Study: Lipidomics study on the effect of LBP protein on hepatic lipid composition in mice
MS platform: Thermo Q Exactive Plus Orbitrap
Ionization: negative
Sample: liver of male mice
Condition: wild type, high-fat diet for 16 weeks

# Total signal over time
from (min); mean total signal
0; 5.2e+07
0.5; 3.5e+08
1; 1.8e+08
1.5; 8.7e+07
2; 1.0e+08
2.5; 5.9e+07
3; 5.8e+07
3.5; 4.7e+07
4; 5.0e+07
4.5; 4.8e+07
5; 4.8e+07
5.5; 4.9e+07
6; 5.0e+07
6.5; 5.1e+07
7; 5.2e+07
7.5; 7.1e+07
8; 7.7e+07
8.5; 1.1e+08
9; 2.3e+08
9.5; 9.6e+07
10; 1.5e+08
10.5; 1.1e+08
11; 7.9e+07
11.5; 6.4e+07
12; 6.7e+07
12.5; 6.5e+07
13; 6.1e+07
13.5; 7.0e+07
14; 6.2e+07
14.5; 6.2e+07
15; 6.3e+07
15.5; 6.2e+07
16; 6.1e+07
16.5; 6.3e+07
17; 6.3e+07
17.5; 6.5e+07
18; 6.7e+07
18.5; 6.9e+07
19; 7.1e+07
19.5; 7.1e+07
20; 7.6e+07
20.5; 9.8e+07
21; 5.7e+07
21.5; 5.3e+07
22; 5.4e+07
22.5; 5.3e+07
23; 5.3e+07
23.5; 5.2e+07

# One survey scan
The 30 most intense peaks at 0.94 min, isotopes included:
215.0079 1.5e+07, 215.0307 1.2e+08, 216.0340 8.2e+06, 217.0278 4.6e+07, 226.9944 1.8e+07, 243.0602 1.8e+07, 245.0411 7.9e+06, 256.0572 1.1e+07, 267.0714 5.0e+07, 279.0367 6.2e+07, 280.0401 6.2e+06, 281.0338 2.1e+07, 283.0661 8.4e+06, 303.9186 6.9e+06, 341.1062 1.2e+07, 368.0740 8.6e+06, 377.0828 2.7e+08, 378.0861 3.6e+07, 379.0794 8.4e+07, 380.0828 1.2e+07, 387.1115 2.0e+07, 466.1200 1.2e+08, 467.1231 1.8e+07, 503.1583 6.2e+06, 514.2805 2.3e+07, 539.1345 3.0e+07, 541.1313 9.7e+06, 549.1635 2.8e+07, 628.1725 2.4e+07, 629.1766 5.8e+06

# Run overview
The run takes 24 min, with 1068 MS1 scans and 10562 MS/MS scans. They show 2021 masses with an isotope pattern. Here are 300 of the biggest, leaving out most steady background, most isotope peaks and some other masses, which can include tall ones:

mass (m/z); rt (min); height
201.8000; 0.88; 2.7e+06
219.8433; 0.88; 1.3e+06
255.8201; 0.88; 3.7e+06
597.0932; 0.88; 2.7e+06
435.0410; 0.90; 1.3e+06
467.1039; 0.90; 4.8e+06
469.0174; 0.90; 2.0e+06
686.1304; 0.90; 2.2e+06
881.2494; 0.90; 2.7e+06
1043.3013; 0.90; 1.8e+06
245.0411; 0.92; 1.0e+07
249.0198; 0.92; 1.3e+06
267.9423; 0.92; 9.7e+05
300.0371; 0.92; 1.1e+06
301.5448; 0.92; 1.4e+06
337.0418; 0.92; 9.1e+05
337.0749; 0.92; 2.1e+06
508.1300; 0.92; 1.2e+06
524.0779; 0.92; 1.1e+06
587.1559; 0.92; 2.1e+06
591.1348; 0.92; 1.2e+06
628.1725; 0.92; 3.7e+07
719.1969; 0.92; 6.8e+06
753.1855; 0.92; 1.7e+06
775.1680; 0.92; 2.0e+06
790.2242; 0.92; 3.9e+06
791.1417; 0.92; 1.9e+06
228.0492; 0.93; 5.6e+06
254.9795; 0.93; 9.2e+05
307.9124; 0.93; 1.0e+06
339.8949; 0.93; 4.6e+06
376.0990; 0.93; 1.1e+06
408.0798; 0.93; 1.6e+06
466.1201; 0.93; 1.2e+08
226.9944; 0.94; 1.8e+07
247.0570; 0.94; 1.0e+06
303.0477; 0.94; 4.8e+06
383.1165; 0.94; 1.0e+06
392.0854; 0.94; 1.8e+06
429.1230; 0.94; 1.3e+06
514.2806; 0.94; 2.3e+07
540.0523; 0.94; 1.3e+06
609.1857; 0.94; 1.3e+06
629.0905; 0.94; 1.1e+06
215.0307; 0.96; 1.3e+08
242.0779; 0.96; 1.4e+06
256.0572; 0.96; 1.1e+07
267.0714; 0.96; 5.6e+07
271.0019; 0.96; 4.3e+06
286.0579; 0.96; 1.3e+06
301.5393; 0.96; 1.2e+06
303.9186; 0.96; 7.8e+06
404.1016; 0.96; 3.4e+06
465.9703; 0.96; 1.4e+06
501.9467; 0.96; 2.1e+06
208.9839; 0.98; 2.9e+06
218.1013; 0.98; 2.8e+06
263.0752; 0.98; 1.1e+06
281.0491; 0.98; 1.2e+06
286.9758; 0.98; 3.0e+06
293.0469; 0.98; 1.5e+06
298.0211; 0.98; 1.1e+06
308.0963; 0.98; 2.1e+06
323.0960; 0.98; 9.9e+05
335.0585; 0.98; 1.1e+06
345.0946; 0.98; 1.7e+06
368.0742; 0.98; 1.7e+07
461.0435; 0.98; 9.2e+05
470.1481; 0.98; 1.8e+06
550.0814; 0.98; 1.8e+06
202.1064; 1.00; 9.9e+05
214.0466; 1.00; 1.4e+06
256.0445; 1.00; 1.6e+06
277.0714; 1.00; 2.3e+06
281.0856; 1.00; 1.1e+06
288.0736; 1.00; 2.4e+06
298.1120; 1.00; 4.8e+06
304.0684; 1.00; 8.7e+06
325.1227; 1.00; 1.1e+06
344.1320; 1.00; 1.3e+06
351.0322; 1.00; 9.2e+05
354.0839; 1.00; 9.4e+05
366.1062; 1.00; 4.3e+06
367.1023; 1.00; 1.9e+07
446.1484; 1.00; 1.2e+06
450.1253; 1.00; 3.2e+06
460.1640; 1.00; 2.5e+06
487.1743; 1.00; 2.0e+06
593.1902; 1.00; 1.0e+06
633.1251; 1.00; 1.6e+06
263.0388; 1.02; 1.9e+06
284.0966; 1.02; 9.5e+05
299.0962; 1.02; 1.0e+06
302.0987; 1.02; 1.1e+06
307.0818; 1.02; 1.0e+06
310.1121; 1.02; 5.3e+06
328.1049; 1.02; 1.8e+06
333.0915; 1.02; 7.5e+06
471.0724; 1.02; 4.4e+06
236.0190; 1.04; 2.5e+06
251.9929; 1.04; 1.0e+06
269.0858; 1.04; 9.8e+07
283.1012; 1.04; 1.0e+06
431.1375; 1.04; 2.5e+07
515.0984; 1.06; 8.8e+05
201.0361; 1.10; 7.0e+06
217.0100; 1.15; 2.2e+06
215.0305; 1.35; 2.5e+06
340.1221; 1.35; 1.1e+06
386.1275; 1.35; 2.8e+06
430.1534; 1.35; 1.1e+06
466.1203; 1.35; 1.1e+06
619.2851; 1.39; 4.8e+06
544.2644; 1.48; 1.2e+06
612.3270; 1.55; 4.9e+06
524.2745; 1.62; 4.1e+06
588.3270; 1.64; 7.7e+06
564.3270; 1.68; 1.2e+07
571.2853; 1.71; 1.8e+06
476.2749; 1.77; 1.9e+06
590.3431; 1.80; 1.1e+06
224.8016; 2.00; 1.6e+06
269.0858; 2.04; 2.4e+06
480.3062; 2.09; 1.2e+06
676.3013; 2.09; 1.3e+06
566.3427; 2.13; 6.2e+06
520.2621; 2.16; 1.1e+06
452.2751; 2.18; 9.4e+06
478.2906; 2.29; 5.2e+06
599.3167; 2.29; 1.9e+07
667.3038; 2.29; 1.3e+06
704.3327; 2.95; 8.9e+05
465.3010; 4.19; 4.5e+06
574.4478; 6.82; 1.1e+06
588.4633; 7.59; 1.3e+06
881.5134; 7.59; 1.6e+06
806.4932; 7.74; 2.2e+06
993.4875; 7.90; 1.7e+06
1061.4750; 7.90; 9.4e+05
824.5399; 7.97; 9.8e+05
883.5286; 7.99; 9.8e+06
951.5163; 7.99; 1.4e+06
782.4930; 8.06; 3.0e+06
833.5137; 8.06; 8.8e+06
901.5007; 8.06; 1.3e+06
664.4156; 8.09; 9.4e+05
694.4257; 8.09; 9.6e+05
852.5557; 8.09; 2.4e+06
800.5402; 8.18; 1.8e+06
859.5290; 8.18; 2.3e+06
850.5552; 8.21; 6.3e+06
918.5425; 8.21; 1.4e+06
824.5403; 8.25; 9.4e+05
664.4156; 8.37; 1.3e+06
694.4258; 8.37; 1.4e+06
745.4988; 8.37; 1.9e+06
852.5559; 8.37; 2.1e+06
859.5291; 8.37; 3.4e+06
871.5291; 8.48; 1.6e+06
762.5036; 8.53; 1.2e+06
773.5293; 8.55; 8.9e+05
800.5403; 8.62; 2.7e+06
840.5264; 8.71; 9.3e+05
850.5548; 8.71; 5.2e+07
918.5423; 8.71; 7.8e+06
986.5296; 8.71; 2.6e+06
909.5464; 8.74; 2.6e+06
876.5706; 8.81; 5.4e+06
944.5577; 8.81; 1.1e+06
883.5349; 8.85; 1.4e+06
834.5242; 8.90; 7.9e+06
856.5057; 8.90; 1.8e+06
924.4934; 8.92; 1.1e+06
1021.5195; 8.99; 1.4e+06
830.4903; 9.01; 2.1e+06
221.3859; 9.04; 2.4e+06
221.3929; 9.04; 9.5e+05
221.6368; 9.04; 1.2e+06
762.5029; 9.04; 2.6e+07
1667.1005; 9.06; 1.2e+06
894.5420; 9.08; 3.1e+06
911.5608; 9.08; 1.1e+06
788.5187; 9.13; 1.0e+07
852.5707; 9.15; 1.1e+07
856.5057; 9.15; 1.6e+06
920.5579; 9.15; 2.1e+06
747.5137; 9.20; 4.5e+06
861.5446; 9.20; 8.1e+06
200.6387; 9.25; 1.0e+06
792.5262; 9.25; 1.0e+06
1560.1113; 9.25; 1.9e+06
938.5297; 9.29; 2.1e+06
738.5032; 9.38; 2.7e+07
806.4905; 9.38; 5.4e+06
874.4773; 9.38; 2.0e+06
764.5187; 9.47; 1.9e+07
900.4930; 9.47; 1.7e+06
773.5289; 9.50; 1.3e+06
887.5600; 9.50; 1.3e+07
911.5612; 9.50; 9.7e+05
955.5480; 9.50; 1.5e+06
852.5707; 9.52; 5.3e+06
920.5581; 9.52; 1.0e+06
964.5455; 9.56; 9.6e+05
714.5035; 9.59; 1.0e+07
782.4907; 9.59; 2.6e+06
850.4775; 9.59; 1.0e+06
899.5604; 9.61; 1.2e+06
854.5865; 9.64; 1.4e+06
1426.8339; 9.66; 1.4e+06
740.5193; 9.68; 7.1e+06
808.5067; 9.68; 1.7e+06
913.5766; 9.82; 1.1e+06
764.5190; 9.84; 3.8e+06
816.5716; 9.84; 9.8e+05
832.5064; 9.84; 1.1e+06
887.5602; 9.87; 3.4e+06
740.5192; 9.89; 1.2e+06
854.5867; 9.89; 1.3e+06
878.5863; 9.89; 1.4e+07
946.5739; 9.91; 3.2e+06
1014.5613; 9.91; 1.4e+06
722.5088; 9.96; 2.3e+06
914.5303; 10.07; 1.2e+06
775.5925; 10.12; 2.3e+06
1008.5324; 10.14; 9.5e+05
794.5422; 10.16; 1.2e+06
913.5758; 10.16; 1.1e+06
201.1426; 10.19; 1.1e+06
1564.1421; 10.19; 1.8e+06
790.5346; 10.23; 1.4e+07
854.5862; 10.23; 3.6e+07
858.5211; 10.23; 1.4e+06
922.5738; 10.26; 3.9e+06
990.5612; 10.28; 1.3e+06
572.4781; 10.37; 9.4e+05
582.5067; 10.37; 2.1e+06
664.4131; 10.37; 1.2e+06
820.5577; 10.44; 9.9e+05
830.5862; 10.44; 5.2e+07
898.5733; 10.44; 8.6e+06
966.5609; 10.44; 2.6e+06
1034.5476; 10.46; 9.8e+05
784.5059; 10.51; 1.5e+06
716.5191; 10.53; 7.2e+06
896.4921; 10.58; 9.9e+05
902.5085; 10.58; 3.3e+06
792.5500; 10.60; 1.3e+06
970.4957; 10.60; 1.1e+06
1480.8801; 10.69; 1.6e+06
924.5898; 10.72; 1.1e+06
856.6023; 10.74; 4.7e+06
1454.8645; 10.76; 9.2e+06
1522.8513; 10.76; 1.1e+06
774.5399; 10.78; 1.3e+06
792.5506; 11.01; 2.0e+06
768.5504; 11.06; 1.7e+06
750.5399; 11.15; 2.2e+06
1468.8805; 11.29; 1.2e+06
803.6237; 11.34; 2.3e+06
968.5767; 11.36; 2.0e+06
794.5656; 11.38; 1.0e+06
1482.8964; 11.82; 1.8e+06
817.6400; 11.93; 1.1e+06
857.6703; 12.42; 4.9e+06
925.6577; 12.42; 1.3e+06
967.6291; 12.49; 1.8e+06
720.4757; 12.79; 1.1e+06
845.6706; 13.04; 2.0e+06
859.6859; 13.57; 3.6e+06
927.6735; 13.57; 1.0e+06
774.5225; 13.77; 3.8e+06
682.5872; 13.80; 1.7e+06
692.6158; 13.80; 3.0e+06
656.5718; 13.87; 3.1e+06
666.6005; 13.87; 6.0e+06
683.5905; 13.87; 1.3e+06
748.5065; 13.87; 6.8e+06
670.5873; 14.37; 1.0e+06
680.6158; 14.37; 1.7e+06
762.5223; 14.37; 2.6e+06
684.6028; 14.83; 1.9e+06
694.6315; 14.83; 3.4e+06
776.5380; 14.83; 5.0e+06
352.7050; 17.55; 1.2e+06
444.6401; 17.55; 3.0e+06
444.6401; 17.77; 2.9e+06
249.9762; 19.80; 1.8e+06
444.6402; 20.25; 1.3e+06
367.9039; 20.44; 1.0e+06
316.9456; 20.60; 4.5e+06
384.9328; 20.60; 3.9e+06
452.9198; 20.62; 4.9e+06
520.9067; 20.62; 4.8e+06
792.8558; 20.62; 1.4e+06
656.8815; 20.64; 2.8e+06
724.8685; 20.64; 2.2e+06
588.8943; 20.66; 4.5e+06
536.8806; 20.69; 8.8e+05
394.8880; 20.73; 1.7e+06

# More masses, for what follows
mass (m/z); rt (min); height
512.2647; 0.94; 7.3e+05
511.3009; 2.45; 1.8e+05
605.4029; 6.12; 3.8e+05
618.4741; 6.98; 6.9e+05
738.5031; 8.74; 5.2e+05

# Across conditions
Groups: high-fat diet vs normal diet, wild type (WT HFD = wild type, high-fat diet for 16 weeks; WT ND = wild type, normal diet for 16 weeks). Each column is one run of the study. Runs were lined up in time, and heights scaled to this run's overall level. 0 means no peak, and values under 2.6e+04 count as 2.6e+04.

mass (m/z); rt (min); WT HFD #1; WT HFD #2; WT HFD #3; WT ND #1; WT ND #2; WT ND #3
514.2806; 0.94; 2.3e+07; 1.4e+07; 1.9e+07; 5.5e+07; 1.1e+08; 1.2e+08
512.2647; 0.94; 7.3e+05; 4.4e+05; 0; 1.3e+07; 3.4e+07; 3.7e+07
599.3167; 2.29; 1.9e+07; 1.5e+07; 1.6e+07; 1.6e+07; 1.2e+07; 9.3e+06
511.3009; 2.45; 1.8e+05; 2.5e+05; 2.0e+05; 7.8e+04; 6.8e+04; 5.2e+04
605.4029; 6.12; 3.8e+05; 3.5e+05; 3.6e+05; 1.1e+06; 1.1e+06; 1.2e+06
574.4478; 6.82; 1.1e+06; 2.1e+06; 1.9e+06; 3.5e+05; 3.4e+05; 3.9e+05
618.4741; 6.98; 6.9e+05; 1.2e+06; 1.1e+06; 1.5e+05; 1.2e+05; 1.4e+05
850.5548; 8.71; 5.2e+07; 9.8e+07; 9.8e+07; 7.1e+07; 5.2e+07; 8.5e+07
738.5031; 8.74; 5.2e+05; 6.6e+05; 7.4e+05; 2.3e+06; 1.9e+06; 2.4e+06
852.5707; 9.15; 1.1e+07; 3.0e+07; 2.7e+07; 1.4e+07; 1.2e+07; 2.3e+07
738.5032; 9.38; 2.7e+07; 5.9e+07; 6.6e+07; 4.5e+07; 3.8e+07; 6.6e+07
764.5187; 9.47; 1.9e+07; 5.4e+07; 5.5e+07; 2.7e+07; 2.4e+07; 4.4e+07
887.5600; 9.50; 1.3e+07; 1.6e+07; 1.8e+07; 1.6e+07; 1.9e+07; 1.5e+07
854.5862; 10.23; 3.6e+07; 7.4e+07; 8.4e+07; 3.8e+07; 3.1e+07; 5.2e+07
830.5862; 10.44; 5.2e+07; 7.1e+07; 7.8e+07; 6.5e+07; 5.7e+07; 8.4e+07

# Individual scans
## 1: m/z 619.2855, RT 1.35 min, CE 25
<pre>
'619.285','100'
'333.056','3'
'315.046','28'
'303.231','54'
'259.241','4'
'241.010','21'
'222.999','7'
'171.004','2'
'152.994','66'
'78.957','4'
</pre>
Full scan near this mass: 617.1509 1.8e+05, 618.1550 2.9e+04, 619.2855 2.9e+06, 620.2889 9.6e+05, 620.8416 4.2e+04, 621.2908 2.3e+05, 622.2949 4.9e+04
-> Lipid: LPI 20:4 (C29H49O12P, [M-H]-).
Fragment ions:
152.994: C3H6O5P-
222.999: C6H8O7P-
241.010: C6H10O8P-
259.241: C19H31-
303.231: C20H31O2-
315.046: C9H16O10P-
333.056: C9H18O11P-
619.285: C29H48O12P- precursor

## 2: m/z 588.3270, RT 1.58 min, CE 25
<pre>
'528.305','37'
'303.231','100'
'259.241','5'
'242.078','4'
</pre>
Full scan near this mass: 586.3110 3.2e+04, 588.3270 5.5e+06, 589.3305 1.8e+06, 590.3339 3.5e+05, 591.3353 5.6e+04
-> Lipid: LPC 20:4 (C28H50NO7P, [M+HCOO]-). The chain is known only by its carbons and double bonds.
Fragment ions:
242.078: C7H17NO6P-
259.241: C19H31-
303.231: C20H31O2-
528.305: C27H47NO7P-

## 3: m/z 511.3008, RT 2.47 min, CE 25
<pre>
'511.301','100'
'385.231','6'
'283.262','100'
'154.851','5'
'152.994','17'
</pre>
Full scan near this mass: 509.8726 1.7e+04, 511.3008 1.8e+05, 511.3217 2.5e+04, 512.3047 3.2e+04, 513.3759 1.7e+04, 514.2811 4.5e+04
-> A weak lead: LPG 18:0, C24H49O9P, [M-H]-. Estimated probability 0.52.
Fragment ions:
152.994: C3H6O5P-
283.262: C18H35O2-
511.301: C24H48O9P- precursor

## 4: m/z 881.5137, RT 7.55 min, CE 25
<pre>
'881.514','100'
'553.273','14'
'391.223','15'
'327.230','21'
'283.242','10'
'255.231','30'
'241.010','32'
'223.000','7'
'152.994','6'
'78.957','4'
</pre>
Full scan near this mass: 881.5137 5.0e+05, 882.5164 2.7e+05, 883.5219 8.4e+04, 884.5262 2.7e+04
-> Fragments are those of a phosphatidylinositol. Mass fits PI 16:0_22:6, C47H79O13P, as [M-H]-. Chain lengths come from the fragments; sn-positions and double-bond positions are open.
Fragment ions:
152.994: C3H6O5P-
223.000: C6H8O7P-
241.010: C6H10O8P-
255.231: C16H31O2-
327.230: C22H31O2-
391.223: C19H36O6P-
553.273: C25H46O11P-
881.514: C47H78O13P- precursor

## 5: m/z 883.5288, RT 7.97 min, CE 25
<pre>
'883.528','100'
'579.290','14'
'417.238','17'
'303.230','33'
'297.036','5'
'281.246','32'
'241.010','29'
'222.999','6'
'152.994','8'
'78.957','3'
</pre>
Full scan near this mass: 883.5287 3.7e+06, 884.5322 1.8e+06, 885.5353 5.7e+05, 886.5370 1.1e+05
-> Level 3: PI 18:1_20:4 | C47H81O13P | [M-H]-. Double-bond positions are not determined.
Fragment ions:
152.994: C3H6O5P-
222.999: C6H8O7P-
241.010: C6H10O8P-
281.246: C18H33O2-
297.036: C9H14O9P-
303.230: C20H31O2-
417.238: C21H38O6P-
579.290: C27H48O11P-
883.528: C47H80O13P- precursor

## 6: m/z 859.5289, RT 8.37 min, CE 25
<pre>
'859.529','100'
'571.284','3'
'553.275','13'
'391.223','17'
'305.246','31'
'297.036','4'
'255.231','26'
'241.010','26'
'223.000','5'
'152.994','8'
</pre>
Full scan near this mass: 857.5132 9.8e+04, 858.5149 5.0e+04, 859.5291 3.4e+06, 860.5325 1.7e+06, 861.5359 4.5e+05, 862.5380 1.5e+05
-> phosphatidylinositol; PI 16:0_20:3; C45H81O13P; [M-H]-. Chain lengths come from the fragments; sn-positions and double-bond positions are open.
Fragment ions:
152.994: C3H6O5P-
223.000: C6H8O7P-
241.010: C6H10O8P-
255.231: C16H31O2-
297.036: C9H14O9P-
305.246: C20H33O2-
391.223: C19H36O6P-
553.275: C25H46O11P-
571.284: C25H48O12P-
859.529: C45H80O13P- precursor

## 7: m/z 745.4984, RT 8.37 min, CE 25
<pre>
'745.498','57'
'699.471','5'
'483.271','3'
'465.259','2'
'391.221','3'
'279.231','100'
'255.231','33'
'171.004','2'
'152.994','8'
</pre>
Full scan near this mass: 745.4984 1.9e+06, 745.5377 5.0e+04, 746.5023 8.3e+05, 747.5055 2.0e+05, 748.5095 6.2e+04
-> [M-H]- of PG 16:0_18:2, C40H75O10P (rule-based lipid annotation). Double-bond positions are not determined.
Fragment ions:
152.994: C3H6O5P-
255.231: C16H31O2-
279.231: C18H31O2-
745.498: C40H74O10P- precursor

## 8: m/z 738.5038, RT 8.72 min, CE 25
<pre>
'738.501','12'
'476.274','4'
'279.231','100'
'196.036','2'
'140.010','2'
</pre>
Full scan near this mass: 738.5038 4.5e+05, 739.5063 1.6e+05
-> Lipid: PE 18:2_18:2 (C41H74NO8P, [M-H]-).
Fragment ions:
279.231: C18H31O2-
476.274: C23H43NO7P-
738.501: C41H73NO8P- precursor

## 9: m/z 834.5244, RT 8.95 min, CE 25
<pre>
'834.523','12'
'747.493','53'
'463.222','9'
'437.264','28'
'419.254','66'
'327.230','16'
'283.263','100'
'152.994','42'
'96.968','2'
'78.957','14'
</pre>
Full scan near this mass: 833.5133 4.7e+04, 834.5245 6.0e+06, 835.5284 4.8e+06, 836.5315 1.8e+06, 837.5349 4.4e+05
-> PS 18:0_22:6, C46H78NO10P, [M-H]-; phosphatidylserine by its class-specific fragments. Double-bond positions are not determined.
Fragment ions:
152.994: C3H6O5P-
283.263: C18H35O2-
327.230: C22H31O2-
419.254: C21H40O6P-
437.264: C21H42O7P-
463.222: C25H36O6P-
747.493: C43H72O8P-
834.523: C46H77NO10P- precursor

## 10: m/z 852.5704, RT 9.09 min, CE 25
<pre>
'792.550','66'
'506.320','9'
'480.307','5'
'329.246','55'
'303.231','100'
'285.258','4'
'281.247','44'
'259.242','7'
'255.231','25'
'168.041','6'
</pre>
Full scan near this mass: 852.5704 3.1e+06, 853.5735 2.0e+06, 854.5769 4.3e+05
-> Level 3: PC 38:5 | C46H82NO8P | [M+HCOO]-. Sum composition; the individual chains are not resolved.
Fragment ions:
168.041: C4H11NO4P-
255.231: C16H31O2-
259.242: C19H31-
281.247: C18H33O2-
303.231: C20H31O2-
329.246: C22H33O2-
506.320: C25H49NO7P-
792.550: C45H79NO8P-

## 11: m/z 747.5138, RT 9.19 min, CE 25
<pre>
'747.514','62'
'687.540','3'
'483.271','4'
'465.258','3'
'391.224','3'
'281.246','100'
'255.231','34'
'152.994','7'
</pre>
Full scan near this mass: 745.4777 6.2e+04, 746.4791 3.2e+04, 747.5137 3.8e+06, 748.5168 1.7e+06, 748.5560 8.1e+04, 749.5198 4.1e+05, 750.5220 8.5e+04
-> The fragments point to phosphatidylglycerol (or its isomer BMP): PG 16:0_18:1, C40H77O10P, [M-H]-.
Fragment ions:
152.994: C3H6O5P-
255.231: C16H31O2-
281.246: C18H33O2-
747.514: C40H76O10P- precursor

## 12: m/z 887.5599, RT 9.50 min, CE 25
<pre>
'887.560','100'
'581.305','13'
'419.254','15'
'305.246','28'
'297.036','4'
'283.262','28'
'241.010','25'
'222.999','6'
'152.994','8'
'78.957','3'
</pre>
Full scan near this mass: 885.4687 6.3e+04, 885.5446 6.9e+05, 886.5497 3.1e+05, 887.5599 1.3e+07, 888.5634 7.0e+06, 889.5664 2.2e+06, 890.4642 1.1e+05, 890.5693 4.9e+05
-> PI 18:0_20:3, C47H85O13P, [M-H]-; phosphatidylinositol by its class-specific fragments. Double-bond positions are not determined.
Fragment ions:
152.994: C3H6O5P-
222.999: C6H8O7P-
241.010: C6H10O8P-
283.262: C18H35O2-
297.036: C9H14O9P-
305.246: C20H33O2-
419.254: C21H40O6P-
581.305: C27H50O11P-
887.560: C47H84O13P- precursor

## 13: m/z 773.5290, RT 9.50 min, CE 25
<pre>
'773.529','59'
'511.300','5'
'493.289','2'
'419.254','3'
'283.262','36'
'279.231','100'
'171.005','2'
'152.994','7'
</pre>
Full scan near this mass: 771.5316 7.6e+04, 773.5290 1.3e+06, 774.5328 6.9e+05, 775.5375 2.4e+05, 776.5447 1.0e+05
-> The fragments point to phosphatidylglycerol (or its isomer BMP): PG 18:0_18:2, C42H79O10P, [M-H]-. Double-bond positions are not determined.
Fragment ions:
152.994: C3H6O5P-
279.231: C18H31O2-
283.262: C18H35O2-
511.300: C24H48O9P-
773.529: C42H78O10P- precursor

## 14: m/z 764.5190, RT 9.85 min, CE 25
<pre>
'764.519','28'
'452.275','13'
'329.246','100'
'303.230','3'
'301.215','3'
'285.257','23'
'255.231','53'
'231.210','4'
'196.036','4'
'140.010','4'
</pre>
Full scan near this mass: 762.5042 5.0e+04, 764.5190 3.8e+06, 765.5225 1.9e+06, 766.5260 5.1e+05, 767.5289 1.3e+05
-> phosphatidylethanolamine; PE 16:0_22:5; C43H76NO8P; [M-H]-.
Fragment ions:
140.010: C2H7NO4P-
255.231: C16H31O2-
285.257: C21H33-
329.246: C22H33O2-
452.275: C21H43NO7P-
764.519: C43H75NO8P- precursor

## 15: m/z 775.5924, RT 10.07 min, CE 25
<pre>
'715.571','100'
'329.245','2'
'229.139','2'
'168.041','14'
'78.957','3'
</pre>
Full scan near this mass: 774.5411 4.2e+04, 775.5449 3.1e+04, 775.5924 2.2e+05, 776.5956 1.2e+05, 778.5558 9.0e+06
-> [M+HCOO]- of SM 36:1;O2, C41H83N2O6P (rule-based lipid annotation).
Fragment ions:
168.041: C4H11NO4P-
715.571: C40H80N2O6P-

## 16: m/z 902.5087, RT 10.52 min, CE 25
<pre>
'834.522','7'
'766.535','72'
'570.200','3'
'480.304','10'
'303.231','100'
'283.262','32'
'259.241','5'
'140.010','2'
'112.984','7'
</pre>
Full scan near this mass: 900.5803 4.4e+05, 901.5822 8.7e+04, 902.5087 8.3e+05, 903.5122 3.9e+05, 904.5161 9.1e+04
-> Likely the lipid PS 40:6 (C46H78NO10P, [M-H+HCOONa]-). Another ion of the same compound would help confirm this. Estimated probability 0.80.
Fragment ions:
112.984: C2H2NaO4-
259.241: C19H31-
283.262: C18H35O2-
303.231: C20H31O2-
480.304: C21H48NNaO7P-
766.535: C43H77NO8P-

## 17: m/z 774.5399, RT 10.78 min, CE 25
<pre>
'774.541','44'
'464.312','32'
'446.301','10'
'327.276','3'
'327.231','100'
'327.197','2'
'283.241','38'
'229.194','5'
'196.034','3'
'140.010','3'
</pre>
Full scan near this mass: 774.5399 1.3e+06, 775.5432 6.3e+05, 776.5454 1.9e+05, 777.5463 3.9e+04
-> A weak lead: PE O-40:7, C45H78NO7P, [M-H]-. Estimated probability 0.56.
Fragment ions:
229.194: C17H25-
283.241: C21H31-
327.231: C22H31O2-
446.301: C23H45NO5P-
774.541: C45H77NO7P- precursor

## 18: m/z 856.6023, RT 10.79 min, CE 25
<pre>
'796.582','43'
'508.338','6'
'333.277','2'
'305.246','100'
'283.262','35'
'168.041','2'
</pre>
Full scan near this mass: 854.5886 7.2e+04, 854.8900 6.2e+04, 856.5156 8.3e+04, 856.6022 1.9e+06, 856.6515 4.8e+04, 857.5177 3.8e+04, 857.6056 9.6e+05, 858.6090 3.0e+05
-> Fragments are those of a phosphatidylcholine. Mass fits PC 18:0_20:3, C46H86NO8P, as [M+HCOO]-. Chain lengths come from the fragments; sn-positions and double-bond positions are open.
Fragment ions:
283.262: C18H35O2-
305.246: C20H33O2-
508.338: C25H51NO7P-
796.582: C45H83NO8P-

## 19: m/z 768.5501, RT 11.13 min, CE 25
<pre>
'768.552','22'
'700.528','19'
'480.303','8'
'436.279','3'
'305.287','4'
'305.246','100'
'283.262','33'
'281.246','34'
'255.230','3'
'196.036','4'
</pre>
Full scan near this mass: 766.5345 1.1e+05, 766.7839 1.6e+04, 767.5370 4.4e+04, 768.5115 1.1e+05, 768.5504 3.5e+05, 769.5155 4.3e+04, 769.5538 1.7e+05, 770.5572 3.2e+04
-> phosphatidylethanolamine; PE 18:0_20:3; C43H80NO8P; [M-H]-.
Fragment ions:
281.246: C18H33O2-
283.262: C18H35O2-
305.246: C20H33O2-
768.552: C43H79NO8P- precursor

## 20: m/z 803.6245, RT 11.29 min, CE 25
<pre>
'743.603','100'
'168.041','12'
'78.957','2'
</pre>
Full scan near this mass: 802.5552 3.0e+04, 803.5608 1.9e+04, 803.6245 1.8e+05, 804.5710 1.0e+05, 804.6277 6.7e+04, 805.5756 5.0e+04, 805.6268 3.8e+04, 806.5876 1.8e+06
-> [M+HCOO]- of SM 38:1;O2, C43H87N2O6P (rule-based lipid annotation). Only the total of carbons and double bonds is known.
Fragment ions:
168.041: C4H11NO4P-
743.603: C42H84N2O6P-

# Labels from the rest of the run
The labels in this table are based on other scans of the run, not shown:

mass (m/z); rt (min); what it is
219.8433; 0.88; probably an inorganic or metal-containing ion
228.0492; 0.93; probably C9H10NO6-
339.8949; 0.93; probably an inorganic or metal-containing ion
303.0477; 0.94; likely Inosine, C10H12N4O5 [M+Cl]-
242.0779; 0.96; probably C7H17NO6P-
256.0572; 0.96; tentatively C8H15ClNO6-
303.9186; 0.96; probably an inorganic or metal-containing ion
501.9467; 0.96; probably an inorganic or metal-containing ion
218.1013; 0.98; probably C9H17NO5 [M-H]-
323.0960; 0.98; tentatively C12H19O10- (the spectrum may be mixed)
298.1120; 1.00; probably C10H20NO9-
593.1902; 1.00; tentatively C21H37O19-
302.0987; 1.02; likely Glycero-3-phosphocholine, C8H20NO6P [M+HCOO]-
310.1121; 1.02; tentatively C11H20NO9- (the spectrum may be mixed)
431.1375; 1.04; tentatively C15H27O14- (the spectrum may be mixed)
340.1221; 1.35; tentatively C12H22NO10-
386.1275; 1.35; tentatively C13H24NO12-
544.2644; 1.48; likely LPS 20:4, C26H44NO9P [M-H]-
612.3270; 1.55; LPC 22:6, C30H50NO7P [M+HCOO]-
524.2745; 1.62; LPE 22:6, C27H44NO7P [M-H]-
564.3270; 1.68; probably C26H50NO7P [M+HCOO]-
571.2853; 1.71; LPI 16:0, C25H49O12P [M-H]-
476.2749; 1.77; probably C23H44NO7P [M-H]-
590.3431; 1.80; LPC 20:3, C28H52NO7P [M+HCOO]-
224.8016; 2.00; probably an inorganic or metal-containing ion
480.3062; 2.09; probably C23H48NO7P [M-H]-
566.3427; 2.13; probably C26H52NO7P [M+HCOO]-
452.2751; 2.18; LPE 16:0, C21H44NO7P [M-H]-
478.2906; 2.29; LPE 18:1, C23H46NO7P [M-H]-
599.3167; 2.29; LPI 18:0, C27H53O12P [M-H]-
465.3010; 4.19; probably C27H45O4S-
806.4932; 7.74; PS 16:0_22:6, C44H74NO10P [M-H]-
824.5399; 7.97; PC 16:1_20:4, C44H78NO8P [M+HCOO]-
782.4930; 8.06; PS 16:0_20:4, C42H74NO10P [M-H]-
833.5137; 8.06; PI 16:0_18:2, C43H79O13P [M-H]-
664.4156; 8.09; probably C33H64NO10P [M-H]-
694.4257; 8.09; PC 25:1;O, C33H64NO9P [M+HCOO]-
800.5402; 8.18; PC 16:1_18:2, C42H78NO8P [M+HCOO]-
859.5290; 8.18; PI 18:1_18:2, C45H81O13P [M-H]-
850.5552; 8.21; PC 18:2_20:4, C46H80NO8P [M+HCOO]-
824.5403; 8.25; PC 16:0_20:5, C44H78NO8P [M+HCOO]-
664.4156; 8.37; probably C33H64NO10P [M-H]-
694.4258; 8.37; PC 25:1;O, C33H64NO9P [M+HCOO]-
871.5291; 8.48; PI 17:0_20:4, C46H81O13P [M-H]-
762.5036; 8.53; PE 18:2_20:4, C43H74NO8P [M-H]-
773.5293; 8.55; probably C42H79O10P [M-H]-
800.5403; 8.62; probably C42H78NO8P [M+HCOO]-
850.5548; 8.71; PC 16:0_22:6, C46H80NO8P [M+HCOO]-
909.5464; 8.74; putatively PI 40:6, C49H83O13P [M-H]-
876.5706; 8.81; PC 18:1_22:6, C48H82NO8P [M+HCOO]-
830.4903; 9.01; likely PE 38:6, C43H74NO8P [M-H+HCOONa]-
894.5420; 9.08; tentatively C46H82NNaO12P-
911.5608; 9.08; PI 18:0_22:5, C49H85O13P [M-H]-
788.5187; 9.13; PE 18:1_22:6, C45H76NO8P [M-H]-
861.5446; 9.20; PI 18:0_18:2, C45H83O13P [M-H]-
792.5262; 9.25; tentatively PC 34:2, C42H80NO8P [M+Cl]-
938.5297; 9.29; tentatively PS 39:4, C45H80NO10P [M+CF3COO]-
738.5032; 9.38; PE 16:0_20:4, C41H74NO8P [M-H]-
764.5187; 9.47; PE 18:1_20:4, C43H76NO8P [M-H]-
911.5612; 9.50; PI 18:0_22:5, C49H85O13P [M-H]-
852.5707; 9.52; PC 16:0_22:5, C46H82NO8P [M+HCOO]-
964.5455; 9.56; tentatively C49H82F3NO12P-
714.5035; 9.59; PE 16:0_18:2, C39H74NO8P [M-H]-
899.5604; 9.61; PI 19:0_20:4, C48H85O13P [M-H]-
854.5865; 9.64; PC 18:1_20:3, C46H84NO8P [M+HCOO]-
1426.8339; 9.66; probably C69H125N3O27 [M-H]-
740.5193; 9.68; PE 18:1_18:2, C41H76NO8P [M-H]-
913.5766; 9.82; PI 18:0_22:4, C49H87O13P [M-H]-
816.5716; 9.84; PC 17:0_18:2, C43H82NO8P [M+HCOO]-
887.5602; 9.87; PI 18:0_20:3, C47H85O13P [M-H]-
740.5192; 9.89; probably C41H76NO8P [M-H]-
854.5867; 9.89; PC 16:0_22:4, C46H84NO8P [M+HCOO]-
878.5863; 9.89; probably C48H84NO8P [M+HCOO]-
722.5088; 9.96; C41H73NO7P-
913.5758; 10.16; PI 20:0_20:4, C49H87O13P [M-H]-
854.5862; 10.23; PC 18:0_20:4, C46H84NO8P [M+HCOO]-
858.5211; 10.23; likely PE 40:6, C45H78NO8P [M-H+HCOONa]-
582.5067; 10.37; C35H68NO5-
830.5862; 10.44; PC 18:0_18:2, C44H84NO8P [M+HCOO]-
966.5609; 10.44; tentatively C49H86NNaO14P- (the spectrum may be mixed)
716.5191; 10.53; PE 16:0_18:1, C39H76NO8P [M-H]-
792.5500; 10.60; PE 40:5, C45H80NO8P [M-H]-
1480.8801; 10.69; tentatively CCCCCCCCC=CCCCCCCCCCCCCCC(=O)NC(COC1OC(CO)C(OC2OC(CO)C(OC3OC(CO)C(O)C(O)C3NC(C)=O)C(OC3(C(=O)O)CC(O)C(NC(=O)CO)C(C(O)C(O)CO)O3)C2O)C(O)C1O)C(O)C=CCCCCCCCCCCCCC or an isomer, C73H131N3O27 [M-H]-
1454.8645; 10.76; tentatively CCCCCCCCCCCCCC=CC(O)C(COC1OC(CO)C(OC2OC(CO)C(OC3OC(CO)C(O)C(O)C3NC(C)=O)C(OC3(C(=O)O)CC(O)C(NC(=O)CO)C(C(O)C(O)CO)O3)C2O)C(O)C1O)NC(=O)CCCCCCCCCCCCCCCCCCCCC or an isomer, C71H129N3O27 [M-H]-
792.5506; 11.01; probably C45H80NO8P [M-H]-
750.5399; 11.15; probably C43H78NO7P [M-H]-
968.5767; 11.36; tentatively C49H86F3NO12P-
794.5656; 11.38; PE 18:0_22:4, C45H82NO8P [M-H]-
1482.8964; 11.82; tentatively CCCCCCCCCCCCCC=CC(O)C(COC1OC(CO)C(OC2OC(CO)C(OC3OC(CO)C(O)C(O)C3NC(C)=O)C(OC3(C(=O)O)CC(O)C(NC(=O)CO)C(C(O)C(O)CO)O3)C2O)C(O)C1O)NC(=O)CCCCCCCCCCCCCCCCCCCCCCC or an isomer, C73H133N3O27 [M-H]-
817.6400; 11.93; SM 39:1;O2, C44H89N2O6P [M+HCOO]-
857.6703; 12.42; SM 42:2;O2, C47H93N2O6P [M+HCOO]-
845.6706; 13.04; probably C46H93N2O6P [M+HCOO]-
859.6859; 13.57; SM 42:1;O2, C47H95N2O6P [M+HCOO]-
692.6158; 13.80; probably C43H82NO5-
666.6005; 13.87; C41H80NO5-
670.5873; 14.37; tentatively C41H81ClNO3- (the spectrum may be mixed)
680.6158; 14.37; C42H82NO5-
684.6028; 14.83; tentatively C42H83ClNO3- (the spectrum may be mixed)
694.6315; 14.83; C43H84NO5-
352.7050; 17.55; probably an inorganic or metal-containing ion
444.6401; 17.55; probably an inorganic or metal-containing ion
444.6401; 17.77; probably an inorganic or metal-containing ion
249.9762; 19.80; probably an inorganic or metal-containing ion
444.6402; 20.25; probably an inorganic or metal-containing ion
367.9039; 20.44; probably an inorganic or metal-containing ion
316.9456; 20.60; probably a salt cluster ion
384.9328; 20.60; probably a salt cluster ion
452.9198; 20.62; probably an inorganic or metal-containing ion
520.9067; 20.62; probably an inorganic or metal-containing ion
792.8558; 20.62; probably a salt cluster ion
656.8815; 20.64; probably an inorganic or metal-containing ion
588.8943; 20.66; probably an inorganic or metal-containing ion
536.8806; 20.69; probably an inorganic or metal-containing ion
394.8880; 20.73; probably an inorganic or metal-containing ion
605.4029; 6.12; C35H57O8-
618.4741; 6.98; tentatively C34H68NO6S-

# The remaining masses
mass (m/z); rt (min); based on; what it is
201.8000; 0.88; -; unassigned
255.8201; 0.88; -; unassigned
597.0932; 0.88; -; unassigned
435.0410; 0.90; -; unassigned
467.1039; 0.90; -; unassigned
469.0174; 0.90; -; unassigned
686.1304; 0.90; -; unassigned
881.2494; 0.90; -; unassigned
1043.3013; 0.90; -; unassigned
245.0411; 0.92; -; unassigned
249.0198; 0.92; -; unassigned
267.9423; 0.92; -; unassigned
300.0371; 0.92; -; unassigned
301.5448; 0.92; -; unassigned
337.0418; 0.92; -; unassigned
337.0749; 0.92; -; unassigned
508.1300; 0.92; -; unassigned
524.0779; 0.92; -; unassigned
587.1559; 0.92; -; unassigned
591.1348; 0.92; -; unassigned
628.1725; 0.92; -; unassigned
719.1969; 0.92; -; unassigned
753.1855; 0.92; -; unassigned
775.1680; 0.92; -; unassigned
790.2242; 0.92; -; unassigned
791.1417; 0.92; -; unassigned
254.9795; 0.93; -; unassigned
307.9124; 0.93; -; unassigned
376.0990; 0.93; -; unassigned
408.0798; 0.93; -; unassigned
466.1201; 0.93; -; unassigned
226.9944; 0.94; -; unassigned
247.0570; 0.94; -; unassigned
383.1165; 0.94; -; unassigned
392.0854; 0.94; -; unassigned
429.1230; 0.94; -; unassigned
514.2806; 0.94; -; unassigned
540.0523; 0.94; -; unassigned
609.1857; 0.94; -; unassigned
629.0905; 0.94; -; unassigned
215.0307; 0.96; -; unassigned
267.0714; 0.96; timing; probably [M-H]- of the molecule that gives 303.0477 (likely Inosine)
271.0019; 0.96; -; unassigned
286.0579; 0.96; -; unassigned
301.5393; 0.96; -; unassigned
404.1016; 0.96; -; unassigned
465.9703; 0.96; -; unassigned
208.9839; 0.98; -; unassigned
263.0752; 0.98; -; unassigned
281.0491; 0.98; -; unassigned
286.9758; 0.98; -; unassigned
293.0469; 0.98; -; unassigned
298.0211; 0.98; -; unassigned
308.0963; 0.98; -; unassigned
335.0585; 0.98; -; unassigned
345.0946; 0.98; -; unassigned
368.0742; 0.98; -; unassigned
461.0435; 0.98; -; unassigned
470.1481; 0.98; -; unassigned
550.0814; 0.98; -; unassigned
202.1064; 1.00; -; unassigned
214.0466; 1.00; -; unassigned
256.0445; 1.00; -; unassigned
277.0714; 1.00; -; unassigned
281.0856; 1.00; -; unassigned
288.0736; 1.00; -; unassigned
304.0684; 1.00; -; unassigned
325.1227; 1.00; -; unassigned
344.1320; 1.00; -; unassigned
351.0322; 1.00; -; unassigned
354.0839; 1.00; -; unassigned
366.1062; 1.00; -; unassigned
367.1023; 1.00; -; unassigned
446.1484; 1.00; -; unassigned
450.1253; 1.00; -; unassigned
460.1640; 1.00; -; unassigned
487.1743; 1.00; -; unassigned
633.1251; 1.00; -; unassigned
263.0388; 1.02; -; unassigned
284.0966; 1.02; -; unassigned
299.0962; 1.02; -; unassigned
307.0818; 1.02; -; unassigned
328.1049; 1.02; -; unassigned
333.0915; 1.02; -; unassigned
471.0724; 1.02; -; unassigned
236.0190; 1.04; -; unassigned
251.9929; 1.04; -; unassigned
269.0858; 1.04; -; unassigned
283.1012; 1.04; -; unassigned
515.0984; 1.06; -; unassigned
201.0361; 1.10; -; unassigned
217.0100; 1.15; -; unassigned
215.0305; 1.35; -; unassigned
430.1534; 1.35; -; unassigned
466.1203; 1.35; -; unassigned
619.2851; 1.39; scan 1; LPI 20:4, C29H49O12P [M-H]-
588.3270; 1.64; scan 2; LPC 20:4, C28H50NO7P [M+HCOO]-
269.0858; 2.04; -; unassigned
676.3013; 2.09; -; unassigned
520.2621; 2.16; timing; probably [M-H+HCOONa]- of the molecule that gives 452.2751 (LPE 16:0)
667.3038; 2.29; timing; probably [M-H+HCOONa]- of the molecule that gives 599.3167 (LPI 18:0)
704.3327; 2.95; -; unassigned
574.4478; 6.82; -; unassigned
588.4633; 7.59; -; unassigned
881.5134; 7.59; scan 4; PI 16:0_22:6, C47H79O13P [M-H]-
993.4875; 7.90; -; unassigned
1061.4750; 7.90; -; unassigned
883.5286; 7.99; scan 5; PI 18:1_20:4, C47H81O13P [M-H]-
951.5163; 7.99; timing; probably [M-H+HCOONa]- of the molecule that gives 883.5286 (PI 18:1_20:4)
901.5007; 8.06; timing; probably [M-H+HCOONa]- of the molecule that gives 833.5137 (PI 16:0_18:2)
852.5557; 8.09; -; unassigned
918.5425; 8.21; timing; probably [M+HCOO+HCOONa]- of the molecule that gives 850.5552 (PC 18:2_20:4)
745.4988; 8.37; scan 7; PG 16:0_18:2 or its isomer BMP, C40H75O10P [M-H]-
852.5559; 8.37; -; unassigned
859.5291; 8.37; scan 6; PI 16:0_20:3, C45H81O13P [M-H]-
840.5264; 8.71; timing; probably [M+Cl]- of the molecule that gives 850.5548 (PC 16:0_22:6)
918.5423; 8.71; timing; probably [M+HCOO+HCOONa]- of the molecule that gives 850.5548 (PC 16:0_22:6)
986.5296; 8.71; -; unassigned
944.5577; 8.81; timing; probably [M+HCOO+HCOONa]- of the molecule that gives 876.5706 (PC 18:1_22:6)
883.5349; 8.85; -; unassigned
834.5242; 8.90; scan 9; PS 18:0_22:6, C46H78NO10P [M-H]-
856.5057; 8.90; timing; probably [M+Na-2H]- of the molecule that gives 834.5242 (PS 18:0_22:6)
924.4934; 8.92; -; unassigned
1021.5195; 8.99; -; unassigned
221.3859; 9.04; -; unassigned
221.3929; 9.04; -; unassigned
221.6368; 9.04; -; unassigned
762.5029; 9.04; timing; probably [M-H]- of the molecule that gives 830.4903 (likely PE 38:6)
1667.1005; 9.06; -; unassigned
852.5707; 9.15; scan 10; PC 38:5, C46H82NO8P [M+HCOO]-
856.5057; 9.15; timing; probably [M-H+HCOONa]- of the molecule that gives 788.5187 (PE 18:1_22:6)
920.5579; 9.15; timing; probably [M+HCOO+HCOONa]- of the molecule that gives 852.5707 (PC 38:5)
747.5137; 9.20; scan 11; PG 16:0_18:1 or its isomer BMP, C40H77O10P [M-H]-
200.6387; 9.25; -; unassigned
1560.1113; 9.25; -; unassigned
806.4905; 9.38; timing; probably [M-H+HCOONa]- of the molecule that gives 738.5032 (PE 16:0_20:4)
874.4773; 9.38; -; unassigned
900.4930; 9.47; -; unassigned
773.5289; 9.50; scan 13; PG 18:0_18:2 or its isomer BMP, C42H79O10P [M-H]-
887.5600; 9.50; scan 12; PI 18:0_20:3, C47H85O13P [M-H]-
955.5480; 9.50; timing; probably [M-H+HCOONa]- of the molecule that gives 887.5600 (PI 18:0_20:3)
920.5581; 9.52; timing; probably [M+HCOO+HCOONa]- of the molecule that gives 852.5707 (PC 16:0_22:5)
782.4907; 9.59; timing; probably [M-H+HCOONa]- of the molecule that gives 714.5035 (PE 16:0_18:2)
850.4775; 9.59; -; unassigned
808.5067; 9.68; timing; probably [M-H+HCOONa]- of the molecule that gives 740.5193 (PE 18:1_18:2)
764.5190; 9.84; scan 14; PE 16:0_22:5, C43H76NO8P [M-H]-
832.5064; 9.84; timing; probably [M-H+HCOONa]- of the molecule that gives 764.5190 (PE 16:0_22:5)
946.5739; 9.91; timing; probably [M+HCOO+HCOONa]- of the molecule that gives 878.5863 (C48H84NO8P)
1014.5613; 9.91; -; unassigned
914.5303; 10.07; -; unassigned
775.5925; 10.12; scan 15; SM 36:1;O2, C41H83N2O6P [M+HCOO]-
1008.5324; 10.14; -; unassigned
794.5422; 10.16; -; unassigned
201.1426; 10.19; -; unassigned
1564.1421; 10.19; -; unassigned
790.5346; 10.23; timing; probably [M-H]- of the molecule that gives 858.5211 (likely PE 40:6)
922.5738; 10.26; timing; probably [M+HCOO+HCOONa]- of the molecule that gives 854.5862 (PC 18:0_20:4)
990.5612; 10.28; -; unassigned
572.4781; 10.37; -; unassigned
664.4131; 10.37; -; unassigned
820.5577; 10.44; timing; probably [M+Cl]- of the molecule that gives 830.5862 (PC 18:0_18:2)
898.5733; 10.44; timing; probably [M+HCOO+HCOONa]- of the molecule that gives 830.5862 (PC 18:0_18:2)
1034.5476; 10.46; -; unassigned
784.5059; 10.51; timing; probably [M-H+HCOONa]- of the molecule that gives 716.5191 (PE 16:0_18:1)
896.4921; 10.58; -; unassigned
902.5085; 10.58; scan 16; likely PS 40:6, C46H78NO10P [M-H+HCOONa]-
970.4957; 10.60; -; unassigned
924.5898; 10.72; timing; probably [M+HCOO+HCOONa]- of the molecule that gives 856.6023 (PC 18:0_20:3)
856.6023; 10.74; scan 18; PC 18:0_20:3, C46H86NO8P [M+HCOO]-
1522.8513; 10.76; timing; probably [M-H+HCOONa]- of the molecule that gives 1454.8645 (C71H129N3O27)
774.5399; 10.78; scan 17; tentatively PE O-40:7, C45H78NO7P [M-H]-
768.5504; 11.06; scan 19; PE 18:0_20:3, C43H80NO8P [M-H]-
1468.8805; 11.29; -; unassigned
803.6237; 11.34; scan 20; SM 38:1;O2, C43H87N2O6P [M+HCOO]-
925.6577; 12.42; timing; probably [M+HCOO+HCOONa]- of the molecule that gives 857.6703 (SM 42:2;O2)
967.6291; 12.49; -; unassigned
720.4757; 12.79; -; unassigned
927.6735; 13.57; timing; probably [M+HCOO+HCOONa]- of the molecule that gives 859.6859 (SM 42:1;O2)
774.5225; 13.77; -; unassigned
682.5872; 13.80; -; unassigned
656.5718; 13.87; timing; probably [M+Cl]- of the molecule that gives 666.6005 (C40H79NO3)
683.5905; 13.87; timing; probably [M+NO3]- of the molecule that gives 666.6005 (C40H79NO3)
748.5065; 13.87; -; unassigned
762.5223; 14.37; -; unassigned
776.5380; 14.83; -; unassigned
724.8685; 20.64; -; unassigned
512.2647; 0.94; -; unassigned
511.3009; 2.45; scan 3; tentatively LPG 18:0, C24H49O9P [M-H]-
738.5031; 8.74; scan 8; PE 18:2_18:2, C41H74NO8P [M-H]-

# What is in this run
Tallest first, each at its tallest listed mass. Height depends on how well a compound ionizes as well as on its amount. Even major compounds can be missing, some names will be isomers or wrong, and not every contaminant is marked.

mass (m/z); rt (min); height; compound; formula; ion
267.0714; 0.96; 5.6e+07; likely Inosine; C10H12N4O5; probably [M-H]-
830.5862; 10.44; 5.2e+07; PC 18:0_18:2; C44H84NO8P; [M+HCOO]-
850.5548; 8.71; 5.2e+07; PC 16:0_22:6; C46H80NO8P; [M+HCOO]-
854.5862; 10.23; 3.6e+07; PC 18:0_20:4; C46H84NO8P; [M+HCOO]-
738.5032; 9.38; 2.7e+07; PE 16:0_20:4; C41H74NO8P; [M-H]-
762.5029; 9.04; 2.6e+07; likely PE 38:6; C43H74NO8P; probably [M-H]-
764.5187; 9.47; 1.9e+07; PE 18:1_20:4; C43H76NO8P; [M-H]-
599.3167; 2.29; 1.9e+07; LPI 18:0; C27H53O12P; [M-H]-
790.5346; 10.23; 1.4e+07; likely PE 40:6; C45H78NO8P; probably [M-H]-
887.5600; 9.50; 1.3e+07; PI 18:0_20:3; C47H85O13P; [M-H]-
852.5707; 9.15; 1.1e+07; PC 38:5; C46H82NO8P; [M+HCOO]-
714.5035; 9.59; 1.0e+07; PE 16:0_18:2; C39H74NO8P; [M-H]-
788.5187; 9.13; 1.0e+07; PE 18:1_22:6; C45H76NO8P; [M-H]-
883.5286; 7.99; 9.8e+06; PI 18:1_20:4; C47H81O13P; [M-H]-
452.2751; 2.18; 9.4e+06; LPE 16:0; C21H44NO7P; [M-H]-
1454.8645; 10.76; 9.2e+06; tentatively CCCCCCCCCCCCCC=CC(O)C(COC1OC(CO)C(OC2OC(CO)C(OC3OC(CO)C(O)C(O)C3NC(C)=O)C(OC3(C(=O)O)CC(O)C(NC(=O)CO)C(C(O)C(O)CO)O3)C2O)C(O)C1O)NC(=O)CCCCCCCCCCCCCCCCCCCCC or an isomer; C71H129N3O27; [M-H]-
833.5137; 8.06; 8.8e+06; PI 16:0_18:2; C43H79O13P; [M-H]-
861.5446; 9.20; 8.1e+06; PI 18:0_18:2; C45H83O13P; [M-H]-
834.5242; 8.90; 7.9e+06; PS 18:0_22:6; C46H78NO10P; [M-H]-
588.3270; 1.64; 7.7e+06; LPC 20:4; C28H50NO7P; [M+HCOO]-
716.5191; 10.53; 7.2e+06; PE 16:0_18:1; C39H76NO8P; [M-H]-
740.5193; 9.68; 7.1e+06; PE 18:1_18:2; C41H76NO8P; [M-H]-
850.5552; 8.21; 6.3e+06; PC 18:2_20:4; C46H80NO8P; [M+HCOO]-
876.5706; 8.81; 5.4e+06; PC 18:1_22:6; C48H82NO8P; [M+HCOO]-
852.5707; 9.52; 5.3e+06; PC 16:0_22:5; C46H82NO8P; [M+HCOO]-
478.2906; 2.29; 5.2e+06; LPE 18:1; C23H46NO7P; [M-H]-
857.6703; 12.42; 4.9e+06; SM 42:2;O2; C47H93N2O6P; [M+HCOO]-
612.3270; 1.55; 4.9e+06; LPC 22:6; C30H50NO7P; [M+HCOO]-
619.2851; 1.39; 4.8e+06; LPI 20:4; C29H49O12P; [M-H]-
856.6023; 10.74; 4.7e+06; PC 18:0_20:3; C46H86NO8P; [M+HCOO]-
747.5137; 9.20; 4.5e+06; PG 16:0_18:1 or its isomer BMP; C40H77O10P; [M-H]-
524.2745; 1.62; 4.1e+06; LPE 22:6; C27H44NO7P; [M-H]-
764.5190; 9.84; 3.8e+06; PE 16:0_22:5; C43H76NO8P; [M-H]-
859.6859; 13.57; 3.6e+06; SM 42:1;O2; C47H95N2O6P; [M+HCOO]-
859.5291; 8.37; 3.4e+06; PI 16:0_20:3; C45H81O13P; [M-H]-
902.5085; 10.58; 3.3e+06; likely PS 40:6; C46H78NO10P; [M-H+HCOONa]-
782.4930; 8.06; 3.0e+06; PS 16:0_20:4; C42H74NO10P; [M-H]-
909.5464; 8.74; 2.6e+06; putatively PI 40:6; C49H83O13P; [M-H]-
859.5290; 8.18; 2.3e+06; PI 18:1_18:2; C45H81O13P; [M-H]-
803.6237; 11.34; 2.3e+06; SM 38:1;O2; C43H87N2O6P; [M+HCOO]-
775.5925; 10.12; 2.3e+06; SM 36:1;O2; C41H83N2O6P; [M+HCOO]-
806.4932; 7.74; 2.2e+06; PS 16:0_22:6; C44H74NO10P; [M-H]-
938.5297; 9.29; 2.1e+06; tentatively PS 39:4; C45H80NO10P; [M+CF3COO]-
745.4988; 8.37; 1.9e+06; PG 16:0_18:2 or its isomer BMP; C40H75O10P; [M-H]-
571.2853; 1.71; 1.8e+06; LPI 16:0; C25H49O12P; [M-H]-
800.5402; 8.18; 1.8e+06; PC 16:1_18:2; C42H78NO8P; [M+HCOO]-
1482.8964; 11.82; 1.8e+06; tentatively CCCCCCCCCCCCCC=CC(O)C(COC1OC(CO)C(OC2OC(CO)C(OC3OC(CO)C(O)C(O)C3NC(C)=O)C(OC3(C(=O)O)CC(O)C(NC(=O)CO)C(C(O)C(O)CO)O3)C2O)C(O)C1O)NC(=O)CCCCCCCCCCCCCCCCCCCCCCC or an isomer; C73H133N3O27; [M-H]-
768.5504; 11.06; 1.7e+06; PE 18:0_20:3; C43H80NO8P; [M-H]-
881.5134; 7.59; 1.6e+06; PI 16:0_22:6; C47H79O13P; [M-H]-
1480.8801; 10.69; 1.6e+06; tentatively CCCCCCCCC=CCCCCCCCCCCCCCC(=O)NC(COC1OC(CO)C(OC2OC(CO)C(OC3OC(CO)C(O)C(O)C3NC(C)=O)C(OC3(C(=O)O)CC(O)C(NC(=O)CO)C(C(O)C(O)CO)O3)C2O)C(O)C1O)C(O)C=CCCCCCCCCCCCCC or an isomer; C73H131N3O27; [M-H]-
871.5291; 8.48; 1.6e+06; PI 17:0_20:4; C46H81O13P; [M-H]-
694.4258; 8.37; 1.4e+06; PC 25:1;O; C33H64NO9P; [M+HCOO]-
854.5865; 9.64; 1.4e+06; PC 18:1_20:3; C46H84NO8P; [M+HCOO]-
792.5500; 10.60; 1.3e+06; PE 40:5; C45H80NO8P; [M-H]-
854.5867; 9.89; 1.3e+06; PC 16:0_22:4; C46H84NO8P; [M+HCOO]-
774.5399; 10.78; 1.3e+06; tentatively PE O-40:7; C45H78NO7P; [M-H]-
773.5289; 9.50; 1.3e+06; PG 18:0_18:2 or its isomer BMP; C42H79O10P; [M-H]-
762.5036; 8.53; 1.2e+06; PE 18:2_20:4; C43H74NO8P; [M-H]-
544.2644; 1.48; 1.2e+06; likely LPS 20:4; C26H44NO9P; [M-H]-
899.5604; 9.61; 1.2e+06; PI 19:0_20:4; C48H85O13P; [M-H]-
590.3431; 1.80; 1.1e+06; LPC 20:3; C28H52NO7P; [M+HCOO]-
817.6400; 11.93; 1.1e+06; SM 39:1;O2; C44H89N2O6P; [M+HCOO]-

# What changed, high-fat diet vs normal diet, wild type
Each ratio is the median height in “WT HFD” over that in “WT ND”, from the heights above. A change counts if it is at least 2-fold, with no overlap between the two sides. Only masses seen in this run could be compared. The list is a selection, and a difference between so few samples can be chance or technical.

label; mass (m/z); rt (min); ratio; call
tentatively C34H68NO6S-; 618.4741; 6.98; 7.9; up in WT HFD
unassigned; 574.4478; 6.82; 5.4; up in WT HFD
tentatively LPG 18:0, C24H49O9P [M-H]-; 511.3009; 2.45; 2.9; up in WT HFD
PE 18:1_20:4, C43H76NO8P [M-H]-; 764.5187; 9.47; 2; no clear difference
PC 18:0_20:4, C46H84NO8P [M+HCOO]-; 854.5862; 10.23; 1.9; no clear difference
PC 38:5, C46H82NO8P [M+HCOO]-; 852.5707; 9.15; 1.9; no clear difference
PC 16:0_22:6, C46H80NO8P [M+HCOO]-; 850.5548; 8.71; 1.4; no clear difference
LPI 18:0, C27H53O12P [M-H]-; 599.3167; 2.29; 1.3; no clear difference
PE 16:0_20:4, C41H74NO8P [M-H]-; 738.5032; 9.38; 1.3; no clear difference
PC 18:0_18:2, C44H84NO8P [M+HCOO]-; 830.5862; 10.44; 1.1; no clear difference
PI 18:0_20:3, C47H85O13P [M-H]-; 887.5600; 9.50; 1; no clear difference
C35H57O8-; 605.4029; 6.12; 0.33; down in WT HFD
PE 18:2_18:2, C41H74NO8P [M-H]-; 738.5031; 8.74; 0.29; down in WT HFD
unassigned; 514.2806; 0.94; 0.17; down in WT HFD
unassigned; 512.2647; 0.94; 0.013; down in WT HFD